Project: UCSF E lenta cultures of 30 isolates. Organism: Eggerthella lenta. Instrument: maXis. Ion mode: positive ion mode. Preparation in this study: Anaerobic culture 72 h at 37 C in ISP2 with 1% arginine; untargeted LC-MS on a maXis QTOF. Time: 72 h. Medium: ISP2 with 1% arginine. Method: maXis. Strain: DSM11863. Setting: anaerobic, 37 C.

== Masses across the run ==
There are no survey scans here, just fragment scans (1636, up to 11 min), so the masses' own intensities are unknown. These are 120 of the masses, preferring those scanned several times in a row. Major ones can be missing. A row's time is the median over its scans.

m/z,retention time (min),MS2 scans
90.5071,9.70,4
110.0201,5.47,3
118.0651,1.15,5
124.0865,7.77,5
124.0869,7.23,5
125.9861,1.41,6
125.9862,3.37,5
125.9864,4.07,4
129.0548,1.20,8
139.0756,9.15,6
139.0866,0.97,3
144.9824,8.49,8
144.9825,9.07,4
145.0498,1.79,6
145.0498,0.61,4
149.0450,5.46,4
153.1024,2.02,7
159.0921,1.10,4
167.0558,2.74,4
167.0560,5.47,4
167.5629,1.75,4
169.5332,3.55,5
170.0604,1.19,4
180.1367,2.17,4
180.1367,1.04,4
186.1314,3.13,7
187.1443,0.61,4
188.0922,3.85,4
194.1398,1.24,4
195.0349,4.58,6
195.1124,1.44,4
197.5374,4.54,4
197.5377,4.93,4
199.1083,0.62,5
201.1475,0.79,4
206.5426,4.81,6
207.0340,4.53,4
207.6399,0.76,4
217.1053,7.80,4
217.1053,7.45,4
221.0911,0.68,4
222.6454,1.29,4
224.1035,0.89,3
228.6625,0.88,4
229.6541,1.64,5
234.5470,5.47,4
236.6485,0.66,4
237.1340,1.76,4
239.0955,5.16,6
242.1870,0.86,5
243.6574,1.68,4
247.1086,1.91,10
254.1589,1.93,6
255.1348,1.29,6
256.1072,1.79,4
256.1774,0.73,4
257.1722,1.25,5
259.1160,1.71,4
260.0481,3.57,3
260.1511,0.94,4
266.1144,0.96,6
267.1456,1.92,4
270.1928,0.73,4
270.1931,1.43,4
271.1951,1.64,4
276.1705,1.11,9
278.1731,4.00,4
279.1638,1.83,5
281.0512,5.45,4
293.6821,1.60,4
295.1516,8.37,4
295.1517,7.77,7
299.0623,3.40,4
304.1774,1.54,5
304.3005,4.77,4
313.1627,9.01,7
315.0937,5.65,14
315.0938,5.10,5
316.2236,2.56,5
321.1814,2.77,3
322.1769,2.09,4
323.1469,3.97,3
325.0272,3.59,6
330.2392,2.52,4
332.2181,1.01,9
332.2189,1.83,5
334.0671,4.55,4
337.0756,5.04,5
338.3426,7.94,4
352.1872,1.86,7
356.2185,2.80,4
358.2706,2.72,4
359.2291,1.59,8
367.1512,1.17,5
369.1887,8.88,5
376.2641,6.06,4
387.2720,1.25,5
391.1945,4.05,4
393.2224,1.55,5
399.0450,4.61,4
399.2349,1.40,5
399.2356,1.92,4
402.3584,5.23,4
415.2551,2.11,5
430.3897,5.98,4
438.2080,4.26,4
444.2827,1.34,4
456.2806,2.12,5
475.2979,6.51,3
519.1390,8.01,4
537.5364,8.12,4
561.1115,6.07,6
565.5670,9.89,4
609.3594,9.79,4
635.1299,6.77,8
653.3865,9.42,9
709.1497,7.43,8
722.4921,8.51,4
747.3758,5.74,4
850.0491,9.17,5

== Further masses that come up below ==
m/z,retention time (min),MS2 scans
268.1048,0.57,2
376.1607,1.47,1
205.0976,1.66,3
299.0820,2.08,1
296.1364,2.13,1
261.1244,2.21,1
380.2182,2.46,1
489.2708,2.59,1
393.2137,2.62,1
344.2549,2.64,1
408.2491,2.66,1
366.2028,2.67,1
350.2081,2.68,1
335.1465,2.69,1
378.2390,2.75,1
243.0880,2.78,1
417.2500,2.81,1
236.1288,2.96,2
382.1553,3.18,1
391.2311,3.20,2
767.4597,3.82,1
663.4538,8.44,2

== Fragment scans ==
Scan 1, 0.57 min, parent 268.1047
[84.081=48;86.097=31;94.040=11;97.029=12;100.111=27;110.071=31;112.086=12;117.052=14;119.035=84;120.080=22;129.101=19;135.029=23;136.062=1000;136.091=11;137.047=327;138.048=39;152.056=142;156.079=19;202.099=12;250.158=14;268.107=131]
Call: Likely Adenosine, Nc1ncnc2c1ncn2C1OC(CO)C(O)C1O (C10H13N5O4, [M+H]+). Confidence 0.78. Class: Purine nucleosides.
Ranked candidates for C10H13N5O4 [M+H]+: 78% Adenosine, Nc1ncnc2c1ncn2C1OC(CO)C(O)C1O; 22% other
Peak formulas, by exact mass: 84.081: C5H10N+ (C5H4N4O4 lost); 119.035: C5H3N4+ (C5H11NO4 lost); 136.062: C5H6N5+ protonated adenine; 137.047: C5H5N4O+ (C5H9NO3 lost); 152.056: C5H6N5O+ (C5H8O3 lost); 268.107: C10H14N5O4+ precursor

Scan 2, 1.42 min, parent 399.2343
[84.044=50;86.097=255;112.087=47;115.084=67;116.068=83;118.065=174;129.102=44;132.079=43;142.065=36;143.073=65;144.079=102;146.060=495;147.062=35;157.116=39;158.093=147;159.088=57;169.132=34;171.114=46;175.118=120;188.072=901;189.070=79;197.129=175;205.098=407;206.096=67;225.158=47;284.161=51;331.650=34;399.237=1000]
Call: Tentatively Pyroglutamylisoleucylarginine, CCC(C)C(NC(=O)C1CCC(=O)N1)C(=O)NC(CCCN=C(N)N)C(=O)O or a related isomer (C17H30N6O5, [M+H]+). Confidence 0.65.
Peak formulas, by exact mass: 84.044: C4H6NO+; 86.097: C5H12N+; 112.087: C5H10N3+; 118.065: C8H8N+; 129.102: C6H13N2O+; 142.065: C10H8N+; 146.060: C9H8NO+; 158.093: C6H12N3O2+; 159.088: C5H11N4O2+; 171.114: C8H15N2O2+; 175.118: C6H15N4O2+; 188.072: C11H10NO2+; 197.129: C10H17N2O2+; 205.098: C11H13N2O2+ (C6H18N4O3 lost); 284.161: C13H22N3O4+ (C4H9N3O lost); 399.237: C17H31N6O5+ precursor

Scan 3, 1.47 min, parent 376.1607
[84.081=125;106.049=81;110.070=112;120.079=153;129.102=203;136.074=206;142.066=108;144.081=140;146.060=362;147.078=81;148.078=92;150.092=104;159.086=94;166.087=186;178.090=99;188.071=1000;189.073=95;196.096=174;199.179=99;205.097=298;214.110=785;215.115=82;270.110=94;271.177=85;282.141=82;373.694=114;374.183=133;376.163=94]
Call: Tentatively Simmondsin, COC1CC(OC2OC(CO)C(O)C(O)C2O)C(=CC#N)C(O)C1OC or a related isomer (C16H25NO9, [M+H]+). Confidence 0.57.
Ranked candidates for C16H25NO9 [M+H]+: 43% Simmondsin, COC1CC(OC2OC(CO)C(O)C(O)C2O)C(=CC#N)C(O)C1OC; 57% other
Peak formulas, by exact mass: 84.081: C5H10N+; 142.066: C10H8N+; 144.081: C10H10N+; 146.060: C9H8NO+; 150.092: C9H12NO+; 166.087: C9H12NO2+; 188.071: C11H10NO2+; 196.096: C10H14NO3+ (C6H12O6 lost); 376.163: C16H26NO9+ precursor

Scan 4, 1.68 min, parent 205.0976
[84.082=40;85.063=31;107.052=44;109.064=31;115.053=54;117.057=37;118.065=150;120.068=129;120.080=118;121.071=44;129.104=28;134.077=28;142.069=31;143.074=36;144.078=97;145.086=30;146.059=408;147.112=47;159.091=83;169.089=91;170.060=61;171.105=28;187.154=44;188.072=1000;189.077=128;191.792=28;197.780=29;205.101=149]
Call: C11H12N2O2, [M+H]+: Tryptophan or an isomer (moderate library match). NC(Cc1c[nH]c2ccccc12)C(=O)O The isomer O=C(O)CNCc1c[nH]c2ccccc12 fits about as well.
Peak formulas, by exact mass: 115.053: C9H7+ (C2H6N2O2 lost); 118.065: C8H8N+ (C3H5NO2 lost); 146.059: C9H8NO+ (C2H5NO lost); 159.091: C10H11N2+ (CH2O2 lost); 170.060: C11H8NO+ (H2O + NH3 lost); 188.072: C11H10NO2+ (NH3 lost)

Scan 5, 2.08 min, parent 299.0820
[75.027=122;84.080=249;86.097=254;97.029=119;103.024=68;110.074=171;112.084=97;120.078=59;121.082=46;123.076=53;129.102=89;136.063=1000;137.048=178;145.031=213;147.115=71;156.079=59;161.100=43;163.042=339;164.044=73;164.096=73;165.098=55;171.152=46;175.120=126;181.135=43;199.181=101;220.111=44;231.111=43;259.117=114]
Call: Likely 5'-Methylthioinosine, CSCC1OC(n2cnc3c(=O)[nH]cnc32)C(O)C1O or a close isomer (C11H14N4O4S, [M+H]+). Confidence 0.72.
Ranked candidates for C11H14N4O4S [M+H]+: 32% 5'-Methylthioinosine, CSCC1OC(n2cnc3c(=O)[nH]cnc32)C(O)C1O; 68% other
Peak formulas, by exact mass: 75.027: C3H7S+; 86.097: C5H12N+; 97.029: C5H5O2+; 120.078: C3H10N3O2+ (C8H5NO2S lost); 123.076: C3H11N2O3+ (C8H4N2OS lost); 136.063: C7H8N2O+•; 137.048: C7H7NO2+•; 163.042: C6H11O3S+ (C5H4N4O lost)

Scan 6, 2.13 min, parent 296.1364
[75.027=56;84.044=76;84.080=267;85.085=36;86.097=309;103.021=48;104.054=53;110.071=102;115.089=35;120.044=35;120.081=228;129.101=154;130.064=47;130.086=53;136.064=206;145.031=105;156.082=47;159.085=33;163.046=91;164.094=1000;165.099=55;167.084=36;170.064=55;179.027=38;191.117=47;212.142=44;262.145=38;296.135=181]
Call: Tentatively N6,N6-Dimethyladenosine, CN(C)c1ncnc2c1ncn2C1OC(CO)C(O)C1O (C12H17N5O4, [M+H]+). Confidence 0.61.
Ranked candidates for C12H17N5O4 [M+H]+: 61% N6,N6-Dimethyladenosine, CN(C)c1ncnc2c1ncn2C1OC(CO)C(O)C1O; 39% other
Peak formulas, by exact mass: 84.044: C4H6NO+; 84.080: C5H10N+; 86.097: C5H12N+; 110.071: C5H8N3+ (C7H10N2O4 lost); 120.081: C8H10N+ (C4H8N4O4 lost); 130.086: C6H12NO2+ (C6H6N4O2 lost); 136.064: C7H8N2O+•; 164.094: C7H10N5+ (C5H8O4 lost); 296.135: C12H18N5O4+ precursor

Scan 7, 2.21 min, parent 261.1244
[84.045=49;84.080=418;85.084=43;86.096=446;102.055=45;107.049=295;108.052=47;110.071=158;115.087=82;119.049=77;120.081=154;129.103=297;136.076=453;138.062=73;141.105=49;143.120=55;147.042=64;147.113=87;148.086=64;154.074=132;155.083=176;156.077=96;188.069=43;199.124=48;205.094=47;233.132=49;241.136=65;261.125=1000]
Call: Tentatively cyclo(tyrosyl-prolyl), O=C1NC(Cc2ccc(O)cc2)C(=O)N2CCCC12 or a related isomer (C14H16N2O3, [M+H]+). Confidence 0.65. Class: Carboxylic acids and derivatives.
Peak formulas, by exact mass: 84.045: C4H6NO+ (C10H11NO2 lost); 84.080: C5H10N+ (C9H7NO3 lost); 86.096: C5H12N+ (C9H5NO3 lost); 102.055: C4H8NO2+ (C10H9NO lost); 107.049: C7H7O+ (C7H10N2O2 lost); 115.087: C5H11N2O+ (C9H6O2 lost); 119.049: C8H7O+ (C6H10N2O2 lost); 120.081: C8H10N+ (C6H7NO3 lost); 129.103: C6H13N2O+ (C8H4O2 lost); 136.076: C8H10NO+ (C6H7NO2 lost); 154.074: C7H10N2O2+•; 155.083: C7H11N2O2+ (C7H6O lost); 199.124: C13H15N2+ (CH2O3 lost); 261.125: C14H17N2O3+ precursor

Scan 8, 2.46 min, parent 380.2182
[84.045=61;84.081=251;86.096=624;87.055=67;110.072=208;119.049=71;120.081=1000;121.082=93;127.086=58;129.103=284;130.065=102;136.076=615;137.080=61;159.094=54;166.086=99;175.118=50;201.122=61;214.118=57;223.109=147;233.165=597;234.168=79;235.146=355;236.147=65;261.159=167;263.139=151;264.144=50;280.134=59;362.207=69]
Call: Tentatively Leu-Phe-Thr, CC(C)CC(N)C(=O)NC(Cc1ccccc1)C(=O)NC(C(=O)O)C(C)O or a related isomer (C19H29N3O5, [M+H]+). Confidence 0.52.
Ranked candidates for C19H29N3O5 [M+H]+: 10% Leu-Phe-Thr, CC(C)CC(N)C(=O)NC(Cc1ccccc1)C(=O)NC(C(=O)O)C(C)O; 90% other
Peak formulas, by exact mass: 84.045: C4H6NO+; 84.081: C5H10N+; 86.096: C5H12N+; 87.055: C3H7N2O+; 110.072: C5H8N3+; 119.049: C8H7O+; 120.081: C8H10N+; 127.086: C6H11N2O+; 129.103: C6H13N2O+; 130.065: C9H8N+; 136.076: C8H10NO+; 166.086: C9H12NO2+; 214.118: C9H16N3O3+ (C10H14O2 lost); 223.109: C11H15N2O3+ (C8H15NO2 lost); 233.165: C14H21N2O+ (C5H9NO4 lost); 261.159: C15H21N2O2+ (C4H9NO3 lost); 263.139: C14H19N2O3+ (C5H11NO2 lost); 280.134: C18H18NO2+; 362.207: C19H28N3O4+ (H2O lost)

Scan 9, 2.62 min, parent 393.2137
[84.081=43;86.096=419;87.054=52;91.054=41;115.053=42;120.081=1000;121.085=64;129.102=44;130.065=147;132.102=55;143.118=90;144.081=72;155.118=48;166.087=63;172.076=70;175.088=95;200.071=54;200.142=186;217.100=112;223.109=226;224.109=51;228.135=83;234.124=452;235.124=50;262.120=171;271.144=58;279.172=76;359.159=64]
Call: Tentatively Asn-Phe-Leu, CC(C)CC(NC(=O)C(Cc1ccccc1)NC(=O)C(N)CC(N)=O)C(=O)O or a related isomer (C19H28N4O5, [M+H]+). Confidence 0.52. Class: Polypeptides.
Ranked candidates for C19H28N4O5 [M+H]+: 32% Asn-Phe-Leu, CC(C)CC(NC(=O)C(Cc1ccccc1)NC(=O)C(N)CC(N)=O)C(=O)O; 9% Asn-Phe-Ile, CCC(C)C(NC(=O)C(Cc1ccccc1)NC(=O)C(N)CC(N)=O)C(=O)O; 59% other
Peak formulas, by exact mass: 84.081: C5H10N+; 86.096: C5H12N+; 87.054: C3H7N2O+; 91.054: C7H7+; 120.081: C8H10N+; 129.102: C6H13N2O+; 130.065: C9H8N+; 132.102: C6H14NO2+; 143.118: C7H15N2O+; 144.081: C10H10N+; 155.118: C8H15N2O+; 166.087: C9H12NO2+; 172.076: C11H10NO+; 175.088: C10H11N2O+; 200.071: C12H10NO2+ (C7H19N3O3 lost); 223.109: C11H15N2O3+ (C8H14N2O2 lost); 228.135: C10H18N3O3+ (C9H11NO2 lost); 234.124: C12H16N3O2+ (C7H13NO3 lost); 235.124: C16H15N2+; 262.120: C13H16N3O3+ (C6H13NO2 lost); 271.144: C16H19N2O2+ (C3H10N2O3 lost); 279.172: C15H23N2O3+ (C4H6N2O2 lost)

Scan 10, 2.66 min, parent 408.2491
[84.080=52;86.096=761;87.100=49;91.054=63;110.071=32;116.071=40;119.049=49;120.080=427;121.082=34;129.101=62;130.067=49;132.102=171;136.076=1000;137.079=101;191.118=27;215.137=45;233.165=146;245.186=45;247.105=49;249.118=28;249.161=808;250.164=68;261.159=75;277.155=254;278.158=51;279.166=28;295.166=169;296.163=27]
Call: Tentatively Tyr-Leu-Ile, CCC(C)C(NC(=O)C(CC(C)C)NC(=O)C(N)Cc1ccc(O)cc1)C(=O)O or a related isomer (C21H33N3O5, [M+H]+). Confidence 0.52.
Peak formulas, by exact mass: 84.080: C5H10N+; 86.096: C5H12N+; 91.054: C7H7+; 116.071: C5H10NO2+; 119.049: C8H7O+; 120.080: C8H10N+; 132.102: C6H14NO2+; 136.076: C8H10NO+; 233.165: C14H21N2O+ (C7H13NO4 lost); 245.186: C12H25N2O3+ (C9H9NO2 lost); 249.161: C14H21N2O2+ (C7H13NO3 lost); 261.159: C15H21N2O2+ (C6H13NO3 lost); 277.155: C15H21N2O3+ (C6H13NO2 lost); 295.166: C15H23N2O4+ (C6H11NO lost)

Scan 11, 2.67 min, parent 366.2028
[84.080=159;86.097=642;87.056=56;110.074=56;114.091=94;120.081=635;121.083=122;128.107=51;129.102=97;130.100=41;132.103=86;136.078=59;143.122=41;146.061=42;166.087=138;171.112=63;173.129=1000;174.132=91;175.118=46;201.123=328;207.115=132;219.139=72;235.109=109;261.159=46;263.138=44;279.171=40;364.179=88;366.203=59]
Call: Tentatively Leu-Ser-Phe, CC(C)CC(N)C(=O)NC(CO)C(=O)NC(Cc1ccccc1)C(=O)O or a related isomer (C18H27N3O5, [M+H]+). Confidence 0.52.
Peak formulas, by exact mass: 84.080: C5H10N+; 86.097: C5H12N+; 87.056: C3H7N2O+; 114.091: C6H12NO+; 120.081: C8H10N+; 128.107: C7H14NO+; 129.102: C6H13N2O+; 146.061: C9H8NO+; 166.087: C9H12NO2+; 173.129: C8H17N2O2+ (C10H11NO3 lost); 201.123: C9H17N2O3+ (C9H11NO2 lost); 219.139: C14H19O2+ (C4H9N3O3 lost); 235.109: C12H15N2O3+ (C6H13NO2 lost); 261.159: C15H21N2O2+ (C3H7NO3 lost); 279.171: C15H23N2O3+ (C3H5NO2 lost); 366.203: C18H28N3O5+ precursor

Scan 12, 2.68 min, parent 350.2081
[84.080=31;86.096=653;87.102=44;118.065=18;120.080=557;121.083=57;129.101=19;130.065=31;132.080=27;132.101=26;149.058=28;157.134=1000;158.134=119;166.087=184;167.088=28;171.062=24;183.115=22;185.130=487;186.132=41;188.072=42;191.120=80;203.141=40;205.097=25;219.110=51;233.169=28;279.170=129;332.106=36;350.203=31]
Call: Tentatively Ala-Leu-Phe, CC(C)CC(NC(=O)C(C)N)C(=O)NC(Cc1ccccc1)C(=O)O or a related isomer (C18H27N3O4, [M+H]+). Confidence 0.53. Class: Polypeptides.
Ranked candidates for C18H27N3O4 [M+H]+: 40% Ala-Leu-Phe, CC(C)CC(NC(=O)C(C)N)C(=O)NC(Cc1ccccc1)C(=O)O; 4% Ala-Ile-Phe, CCC(C)C(NC(=O)C(C)N)C(=O)NC(Cc1ccccc1)C(=O)O; 3% Ala-Phe-Leu, CC(C)CC(NC(=O)C(Cc1ccccc1)NC(=O)C(C)N)C(=O)O; 53% other
Peak formulas, by exact mass: 86.096: C5H12N+; 120.080: C8H10N+; 157.134: C8H17N2O+ (C10H11NO3 lost); 166.087: C9H12NO2+ (C9H16N2O2 lost); 188.072: C11H10NO2+ (C7H18N2O2 lost); 279.170: C15H23N2O3+ (C3H5NO lost)

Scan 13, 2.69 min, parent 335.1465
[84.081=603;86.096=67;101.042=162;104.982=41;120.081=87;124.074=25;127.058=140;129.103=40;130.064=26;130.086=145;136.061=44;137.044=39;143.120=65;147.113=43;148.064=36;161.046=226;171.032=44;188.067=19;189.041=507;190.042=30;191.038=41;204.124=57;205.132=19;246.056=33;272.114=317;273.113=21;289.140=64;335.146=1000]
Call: Tentatively Lipoyllysine, NC(CCCCNC(=O)CCCCC1CCSS1)C(=O)O (C14H26N2O3S2, [M+H]+). Confidence 0.57. Class: Dithiolanes.
Ranked candidates for C14H26N2O3S2 [M+H]+: 57% Lipoyllysine, NC(CCCCNC(=O)CCCCC1CCSS1)C(=O)O; 43% other
Peak formulas, by exact mass: 84.081: C5H10N+; 86.096: C5H12N+; 101.042: C5H9S+; 120.081: C8H10N+; 127.058: C7H11S+; 129.103: C6H13N2O+; 130.086: C6H12NO2+; 147.113: C6H15N2O2+ (C8H12OS2 lost); 161.046: C7H13S2+ (C7H14N2O3 lost); 189.041: C8H13OS2+ (C6H14N2O2 lost); 272.114: C13H22NOS2+ (CH5NO2 lost); 289.140: C13H25N2OS2+ (CH2O2 lost); 335.146: C14H27N2O3S2+ precursor

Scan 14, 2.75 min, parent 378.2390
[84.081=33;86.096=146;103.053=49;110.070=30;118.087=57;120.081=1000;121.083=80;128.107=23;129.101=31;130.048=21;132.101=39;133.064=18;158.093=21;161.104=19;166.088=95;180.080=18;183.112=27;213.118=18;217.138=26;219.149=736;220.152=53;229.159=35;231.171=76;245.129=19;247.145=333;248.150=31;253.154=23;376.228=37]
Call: Tentatively Phe-Leu-Val, CC(C)CC(NC(=O)C(N)Cc1ccccc1)C(=O)NC(C(=O)O)C(C)C or a related isomer (C20H31N3O4, [M+H]+). Confidence 0.52.
Peak formulas, by exact mass: 86.096: C5H12N+; 118.087: C5H12NO2+; 120.081: C8H10N+; 219.149: C13H19N2O+ (C7H13NO3 lost); 231.171: C11H23N2O3+ (C9H9NO lost); 247.145: C14H19N2O2+ (C6H13NO2 lost)

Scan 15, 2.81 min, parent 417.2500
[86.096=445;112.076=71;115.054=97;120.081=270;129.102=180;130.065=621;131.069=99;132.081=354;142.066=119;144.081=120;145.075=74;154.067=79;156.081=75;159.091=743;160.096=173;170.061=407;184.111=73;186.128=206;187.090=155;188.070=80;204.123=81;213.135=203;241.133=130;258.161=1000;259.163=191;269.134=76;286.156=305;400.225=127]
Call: Tentatively CCC(C)C(NC(=O)C(NC(=O)C(N)Cc1c[nH]c2ccccc12)C(C)C)C(=O)O or a related isomer (C22H32N4O4, [M+H]+). Confidence 0.52.
Ranked candidates for C22H32N4O4 [M+H]+: 37% CCC(C)C(NC(=O)C(NC(=O)C(N)Cc1c[nH]c2ccccc12)C(C)C)C(=O)O; 17% CC(C)CC(NC(=O)C(NC(=O)C(N)Cc1c[nH]c2ccccc12)C(C)C)C(=O)O; 46% other
Peak formulas, by exact mass: 86.096: C5H12N+; 112.076: C6H10NO+; 115.054: C9H7+; 120.081: C8H10N+; 129.102: C6H13N2O+; 130.065: C9H8N+; 132.081: C9H10N+; 142.066: C10H8N+; 144.081: C10H10N+; 156.081: C11H10N+; 159.091: C10H11N2+; 170.061: C11H8NO+; 184.111: C13H14N+; 186.128: C13H16N+; 204.123: C9H18NO4+; 213.135: C9H17N4O2+; 241.133: C15H17N2O+ (C7H16N2O3 lost); 258.161: C15H20N3O+ (C7H13NO3 lost); 286.156: C16H20N3O2+ (C6H13NO2 lost); 400.225: C22H30N3O4+ (NH3 lost)

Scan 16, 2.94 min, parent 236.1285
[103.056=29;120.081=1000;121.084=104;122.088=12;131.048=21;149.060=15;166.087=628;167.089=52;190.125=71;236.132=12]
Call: C13H17NO3, seen as [M+H]+. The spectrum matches Phe-C4:0, CCCC(=O)NC(Cc1ccccc1)C(=O)O (MSI level 2).
Peak formulas, by exact mass: 120.081: C8H10N+ phenylalanine immonium; 131.048: C9H7O+ (C4H11NO2 lost); 149.060: C9H9O2+ (C4H9NO lost); 166.087: C9H12NO2+ (C4H6O lost)

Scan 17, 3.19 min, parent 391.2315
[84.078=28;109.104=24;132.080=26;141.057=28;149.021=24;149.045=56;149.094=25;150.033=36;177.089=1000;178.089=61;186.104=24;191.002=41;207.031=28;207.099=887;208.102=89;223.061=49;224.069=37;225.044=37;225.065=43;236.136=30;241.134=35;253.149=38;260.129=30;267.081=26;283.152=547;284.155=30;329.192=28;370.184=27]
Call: C15H30N6O6, seen as [M+H]+; assigned to Hexa(methoxymethyl)melamine, COCN(COC)c1nc(N(COC)COC)nc(N(COC)COC)n1. Confidence 0.93. Class: Organonitrogen compounds.
Ranked candidates for C15H30N6O6 [M+H]+: 93% Hexa(methoxymethyl)melamine, COCN(COC)c1nc(N(COC)COC)nc(N(COC)COC)n1; 7% other
Peak formulas, by exact mass: 149.045: C5H9O5+; 177.089: C7H9N6+; 207.099: C8H11N6O+; 283.152: C13H21N3O4+•

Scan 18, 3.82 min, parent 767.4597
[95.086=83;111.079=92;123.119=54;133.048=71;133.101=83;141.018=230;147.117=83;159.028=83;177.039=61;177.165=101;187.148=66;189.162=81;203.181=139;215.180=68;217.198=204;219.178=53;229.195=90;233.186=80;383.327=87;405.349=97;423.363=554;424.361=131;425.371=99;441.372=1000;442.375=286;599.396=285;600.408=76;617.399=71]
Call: Likely Soyasaponin IV, CC1(C)CC(O)C2(C)CCC3(C)C(=CCC4C5(C)CCC(OC6OC(C(=O)O)C(O)C(O)C6OC6OCC(O)C(O)C6O)C(C)(CO)C5CCC43C)C2C1 or a close isomer (C41H66O13, [M+H]+). Confidence 0.80.
Ranked candidates for C41H66O13 [M+H]+: 17% Soyasaponin IV, CC1(C)CC(O)C2(C)CCC3(C)C(=CCC4C5(C)CCC(OC6OC(C(=O)O)C(O)C(O)C6OC6OCC(O)C(O)C6O)C(C)(CO)C5CCC43C)C2C1; 3% CC1(C)CC(O)C2(C)CCC3(C)C(=CCC4C5(C)CCC(OC6OC(C(=O)O)C(O)C(O)C6OC6OC(CO)C(O)C6O)C(C)(CO)C5CCC43C)C2C1; 80% other
Peak formulas, by exact mass: 95.086: C7H11+; 133.101: C10H13+; 141.018: C6H5O4+; 147.117: C11H15+; 177.039: C6H9O6+; 177.165: C13H21+; 187.148: C14H19+; 215.180: C16H23+; 229.195: C17H25+; 423.363: C30H47O+; 441.372: C30H49O2+; 599.396: C36H55O7+ (C5H12O6 lost)

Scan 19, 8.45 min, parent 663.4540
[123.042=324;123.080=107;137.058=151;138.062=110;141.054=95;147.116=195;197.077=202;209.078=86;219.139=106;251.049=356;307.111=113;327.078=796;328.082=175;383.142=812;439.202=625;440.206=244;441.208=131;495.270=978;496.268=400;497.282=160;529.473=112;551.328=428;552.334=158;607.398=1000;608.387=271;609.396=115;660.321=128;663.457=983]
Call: Likely Tris(2,4-di-tert-butylphenyl)phosphate, CC(C)(C)c1ccc(OP(=O)(Oc2ccc(C(C)(C)C)cc2C(C)(C)C)Oc2ccc(C(C)(C)C)cc2C(C)(C)C)c(C(C)(C)C)c1 (C42H63O4P, [M+H]+). Confidence 0.80. Class: Organic phosphoric acids and derivatives.
Ranked candidates for C42H63O4P [M+H]+: 80% Tris(2,4-di-tert-butylphenyl)phosphate, CC(C)(C)c1ccc(OP(=O)(Oc2ccc(C(C)(C)C)cc2C(C)(C)C)Oc2ccc(C(C)(C)C)cc2C(C)(C)C)c(C(C)(C)C)c1; 20% other
Peak formulas, by exact mass: 123.080: C8H11O+; 327.078: C18H16O4P+; 383.142: C22H24O4P+; 439.202: C26H32O4P+; 495.270: C30H40O4P+ (C12H24 lost); 497.282: C30H42O4P+ (C12H22 lost); 551.328: C34H48O4P+ (C8H16 lost); 663.457: C42H64O4P+ precursor

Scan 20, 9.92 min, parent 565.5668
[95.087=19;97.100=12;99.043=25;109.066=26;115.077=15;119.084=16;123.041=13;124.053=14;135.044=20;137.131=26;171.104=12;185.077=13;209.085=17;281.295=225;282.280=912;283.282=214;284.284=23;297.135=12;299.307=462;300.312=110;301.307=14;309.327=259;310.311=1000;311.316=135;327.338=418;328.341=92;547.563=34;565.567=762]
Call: Likely N-[2-(hexadecanoylamino)ethyl]octadecanamide, CCCCCCCCCCCCCCCCCC(=O)NCCNC(=O)CCCCCCCCCCCCCCC or a close isomer (C36H72N2O2, [M+H]+). Confidence 0.73. Class: Fatty Acyls.
Peak formulas, by exact mass: 281.295: C18H37N2+; 282.280: C18H36NO+; 299.307: C18H39N2O+; 309.327: C20H41N2+; 310.311: C20H40NO+; 327.338: C20H43N2O+; 565.567: C36H73N2O2+ precursor

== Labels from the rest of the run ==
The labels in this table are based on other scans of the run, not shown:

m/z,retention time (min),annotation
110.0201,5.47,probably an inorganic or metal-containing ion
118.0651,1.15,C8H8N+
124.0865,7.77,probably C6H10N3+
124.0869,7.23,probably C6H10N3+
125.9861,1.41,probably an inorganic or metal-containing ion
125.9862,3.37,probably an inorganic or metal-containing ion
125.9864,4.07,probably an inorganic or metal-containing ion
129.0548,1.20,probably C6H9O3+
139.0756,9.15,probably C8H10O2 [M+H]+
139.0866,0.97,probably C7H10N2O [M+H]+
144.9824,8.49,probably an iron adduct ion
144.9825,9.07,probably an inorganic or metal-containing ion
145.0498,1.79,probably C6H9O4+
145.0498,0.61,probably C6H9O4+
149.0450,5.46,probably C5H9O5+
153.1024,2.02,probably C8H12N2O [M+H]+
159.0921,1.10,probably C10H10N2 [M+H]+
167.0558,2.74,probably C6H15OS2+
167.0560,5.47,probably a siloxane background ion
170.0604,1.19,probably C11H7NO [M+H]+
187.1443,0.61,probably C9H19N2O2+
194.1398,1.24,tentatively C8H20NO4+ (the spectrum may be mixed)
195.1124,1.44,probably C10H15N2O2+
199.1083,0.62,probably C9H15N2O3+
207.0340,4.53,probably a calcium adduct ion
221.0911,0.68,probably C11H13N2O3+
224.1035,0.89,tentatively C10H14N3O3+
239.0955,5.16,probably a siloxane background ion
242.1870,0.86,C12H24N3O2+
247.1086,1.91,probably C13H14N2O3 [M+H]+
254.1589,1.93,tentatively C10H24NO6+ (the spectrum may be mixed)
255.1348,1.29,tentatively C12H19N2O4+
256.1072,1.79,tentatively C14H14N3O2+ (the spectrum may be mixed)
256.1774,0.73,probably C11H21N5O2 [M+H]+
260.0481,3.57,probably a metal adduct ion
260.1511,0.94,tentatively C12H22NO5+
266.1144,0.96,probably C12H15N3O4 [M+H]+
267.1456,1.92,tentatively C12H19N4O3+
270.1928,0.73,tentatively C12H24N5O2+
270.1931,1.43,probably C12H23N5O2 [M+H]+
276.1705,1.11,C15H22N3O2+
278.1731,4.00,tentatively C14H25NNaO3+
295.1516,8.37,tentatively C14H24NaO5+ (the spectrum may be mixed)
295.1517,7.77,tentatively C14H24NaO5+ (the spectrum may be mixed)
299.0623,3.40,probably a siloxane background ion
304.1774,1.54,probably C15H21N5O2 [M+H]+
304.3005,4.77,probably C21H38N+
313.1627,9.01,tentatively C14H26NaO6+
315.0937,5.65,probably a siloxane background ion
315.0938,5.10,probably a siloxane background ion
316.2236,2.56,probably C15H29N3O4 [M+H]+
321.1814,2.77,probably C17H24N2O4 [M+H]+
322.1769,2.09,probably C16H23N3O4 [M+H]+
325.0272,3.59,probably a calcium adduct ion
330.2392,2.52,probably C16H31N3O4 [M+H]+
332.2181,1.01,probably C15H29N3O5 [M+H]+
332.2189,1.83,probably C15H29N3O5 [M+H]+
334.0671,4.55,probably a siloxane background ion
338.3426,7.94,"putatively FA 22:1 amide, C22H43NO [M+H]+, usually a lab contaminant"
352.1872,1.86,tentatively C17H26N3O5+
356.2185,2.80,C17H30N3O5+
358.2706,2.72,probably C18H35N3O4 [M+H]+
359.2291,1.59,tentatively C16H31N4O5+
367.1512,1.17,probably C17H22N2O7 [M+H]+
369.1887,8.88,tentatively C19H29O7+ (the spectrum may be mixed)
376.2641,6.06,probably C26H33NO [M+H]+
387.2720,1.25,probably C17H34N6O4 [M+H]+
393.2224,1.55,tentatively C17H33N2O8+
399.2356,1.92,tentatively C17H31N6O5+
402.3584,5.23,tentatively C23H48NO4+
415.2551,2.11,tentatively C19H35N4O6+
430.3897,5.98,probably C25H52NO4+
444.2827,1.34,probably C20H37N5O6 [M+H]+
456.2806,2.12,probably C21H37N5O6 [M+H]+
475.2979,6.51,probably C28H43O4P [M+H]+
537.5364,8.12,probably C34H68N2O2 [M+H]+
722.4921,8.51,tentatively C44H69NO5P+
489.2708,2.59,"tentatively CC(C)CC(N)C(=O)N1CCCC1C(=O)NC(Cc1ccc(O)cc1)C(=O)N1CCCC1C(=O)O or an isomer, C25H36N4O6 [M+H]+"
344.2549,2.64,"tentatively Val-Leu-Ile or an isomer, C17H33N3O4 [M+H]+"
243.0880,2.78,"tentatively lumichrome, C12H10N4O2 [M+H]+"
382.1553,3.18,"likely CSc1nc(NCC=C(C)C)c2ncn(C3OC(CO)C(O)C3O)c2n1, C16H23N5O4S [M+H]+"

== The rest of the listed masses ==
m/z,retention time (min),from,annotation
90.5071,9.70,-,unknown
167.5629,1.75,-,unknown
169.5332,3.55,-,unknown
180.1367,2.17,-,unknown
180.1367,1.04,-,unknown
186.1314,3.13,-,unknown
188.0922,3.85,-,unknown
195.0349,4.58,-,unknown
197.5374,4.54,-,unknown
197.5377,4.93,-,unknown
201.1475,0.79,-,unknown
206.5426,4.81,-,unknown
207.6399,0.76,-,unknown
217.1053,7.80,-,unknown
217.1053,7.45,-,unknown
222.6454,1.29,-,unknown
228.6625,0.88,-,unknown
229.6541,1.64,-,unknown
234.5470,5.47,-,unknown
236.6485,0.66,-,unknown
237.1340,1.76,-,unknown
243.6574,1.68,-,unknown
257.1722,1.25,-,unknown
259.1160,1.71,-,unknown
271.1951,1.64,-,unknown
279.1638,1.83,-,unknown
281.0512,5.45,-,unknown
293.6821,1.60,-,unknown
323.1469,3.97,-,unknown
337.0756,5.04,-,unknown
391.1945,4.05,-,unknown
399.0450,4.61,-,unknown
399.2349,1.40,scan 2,"tentatively Pyroglutamylisoleucylarginine or an isomer, C17H30N6O5 [M+H]+"
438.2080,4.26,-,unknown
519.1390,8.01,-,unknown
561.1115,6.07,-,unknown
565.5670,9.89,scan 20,"likely N-[2-(hexadecanoylamino)ethyl]octadecanamide or an isomer, C36H72N2O2 [M+H]+, usually a lab contaminant"
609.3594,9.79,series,"probably an ethoxylated polymer, one of a series 44.026 Da apart in neutral mass"
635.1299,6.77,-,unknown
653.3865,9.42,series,"probably an ethoxylated polymer, one of a series 44.026 Da apart in neutral mass"
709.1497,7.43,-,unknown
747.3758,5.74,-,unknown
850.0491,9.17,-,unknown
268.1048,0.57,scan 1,"likely Adenosine, C10H13N5O4 [M+H]+"
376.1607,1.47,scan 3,"tentatively Simmondsin or an isomer, C16H25NO9 [M+H]+"
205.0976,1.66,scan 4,"tentatively Tryptophan or an isomer, C11H12N2O2 [M+H]+"
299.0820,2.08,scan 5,"likely 5'-Methylthioinosine or an isomer, C11H14N4O4S [M+H]+"
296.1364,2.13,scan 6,"tentatively N6,N6-Dimethyladenosine, C12H17N5O4 [M+H]+"
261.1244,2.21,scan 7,"tentatively cyclo(tyrosyl-prolyl) or an isomer, C14H16N2O3 [M+H]+"
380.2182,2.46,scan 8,"tentatively Leu-Phe-Thr or an isomer, C19H29N3O5 [M+H]+"
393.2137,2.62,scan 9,"tentatively Asn-Phe-Leu or an isomer, C19H28N4O5 [M+H]+"
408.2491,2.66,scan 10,"tentatively Tyr-Leu-Ile or an isomer, C21H33N3O5 [M+H]+"
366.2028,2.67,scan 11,"tentatively Leu-Ser-Phe or an isomer, C18H27N3O5 [M+H]+"
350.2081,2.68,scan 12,"tentatively Ala-Leu-Phe or an isomer, C18H27N3O4 [M+H]+"
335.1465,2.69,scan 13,"tentatively Lipoyllysine, C14H26N2O3S2 [M+H]+"
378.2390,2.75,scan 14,"tentatively Phe-Leu-Val or an isomer, C20H31N3O4 [M+H]+"
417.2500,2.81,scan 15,"tentatively CCC(C)C(NC(=O)C(NC(=O)C(N)Cc1c[nH]c2ccccc12)C(C)C)C(=O)O or an isomer, C22H32N4O4 [M+H]+"
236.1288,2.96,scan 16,"putatively Phe-C4:0, C13H17NO3 [M+H]+"
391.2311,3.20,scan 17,"Hexa(methoxymethyl)melamine, C15H30N6O6 [M+H]+, usually a lab contaminant"
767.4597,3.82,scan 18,"likely Soyasaponin IV or an isomer, C41H66O13 [M+H]+"
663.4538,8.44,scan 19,"likely Tris(2,4-di-tert-butylphenyl)phosphate, C42H63O4P [M+H]+, usually a lab contaminant"

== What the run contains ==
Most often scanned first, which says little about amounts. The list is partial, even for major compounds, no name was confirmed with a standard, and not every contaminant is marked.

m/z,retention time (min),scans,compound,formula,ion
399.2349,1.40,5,tentatively Pyroglutamylisoleucylarginine or an isomer,C17H30N6O5,[M+H]+
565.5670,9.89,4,"likely N-[2-(hexadecanoylamino)ethyl]octadecanamide or an isomer, usually a lab contaminant",C36H72N2O2,[M+H]+
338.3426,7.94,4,"putatively FA 22:1 amide, usually a lab contaminant",C22H43NO,[M+H]+
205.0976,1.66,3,tentatively Tryptophan or an isomer,C11H12N2O2,[M+H]+
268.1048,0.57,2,likely Adenosine,C10H13N5O4,[M+H]+
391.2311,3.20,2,"Hexa(methoxymethyl)melamine, usually a lab contaminant",C15H30N6O6,[M+H]+
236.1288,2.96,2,putatively Phe-C4:0,C13H17NO3,[M+H]+
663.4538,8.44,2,"likely Tris(2,4-di-tert-butylphenyl)phosphate, usually a lab contaminant",C42H63O4P,[M+H]+
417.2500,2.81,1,tentatively CCC(C)C(NC(=O)C(NC(=O)C(N)Cc1c[nH]c2ccccc12)C(C)C)C(=O)O or an isomer,C22H32N4O4,[M+H]+
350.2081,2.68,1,tentatively Ala-Leu-Phe or an isomer,C18H27N3O4,[M+H]+
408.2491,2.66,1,tentatively Tyr-Leu-Ile or an isomer,C21H33N3O5,[M+H]+
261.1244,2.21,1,tentatively cyclo(tyrosyl-prolyl) or an isomer,C14H16N2O3,[M+H]+
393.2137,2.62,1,tentatively Asn-Phe-Leu or an isomer,C19H28N4O5,[M+H]+
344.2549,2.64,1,tentatively Val-Leu-Ile or an isomer,C17H33N3O4,[M+H]+
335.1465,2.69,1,tentatively Lipoyllysine,C14H26N2O3S2,[M+H]+
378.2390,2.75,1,tentatively Phe-Leu-Val or an isomer,C20H31N3O4,[M+H]+
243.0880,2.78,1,tentatively lumichrome,C12H10N4O2,[M+H]+
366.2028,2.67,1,tentatively Leu-Ser-Phe or an isomer,C18H27N3O5,[M+H]+
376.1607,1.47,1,tentatively Simmondsin or an isomer,C16H25NO9,[M+H]+
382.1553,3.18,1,likely CSc1nc(NCC=C(C)C)c2ncn(C3OC(CO)C(O)C3O)c2n1,C16H23N5O4S,[M+H]+
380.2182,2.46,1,tentatively Leu-Phe-Thr or an isomer,C19H29N3O5,[M+H]+
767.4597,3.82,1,likely Soyasaponin IV or an isomer,C41H66O13,[M+H]+
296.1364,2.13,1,"tentatively N6,N6-Dimethyladenosine",C12H17N5O4,[M+H]+
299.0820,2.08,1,likely 5'-Methylthioinosine or an isomer,C11H14N4O4S,[M+H]+
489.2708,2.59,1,tentatively CC(C)CC(N)C(=O)N1CCCC1C(=O)NC(Cc1ccc(O)cc1)C(=O)N1CCCC1C(=O)O or an isomer,C25H36N4O6,[M+H]+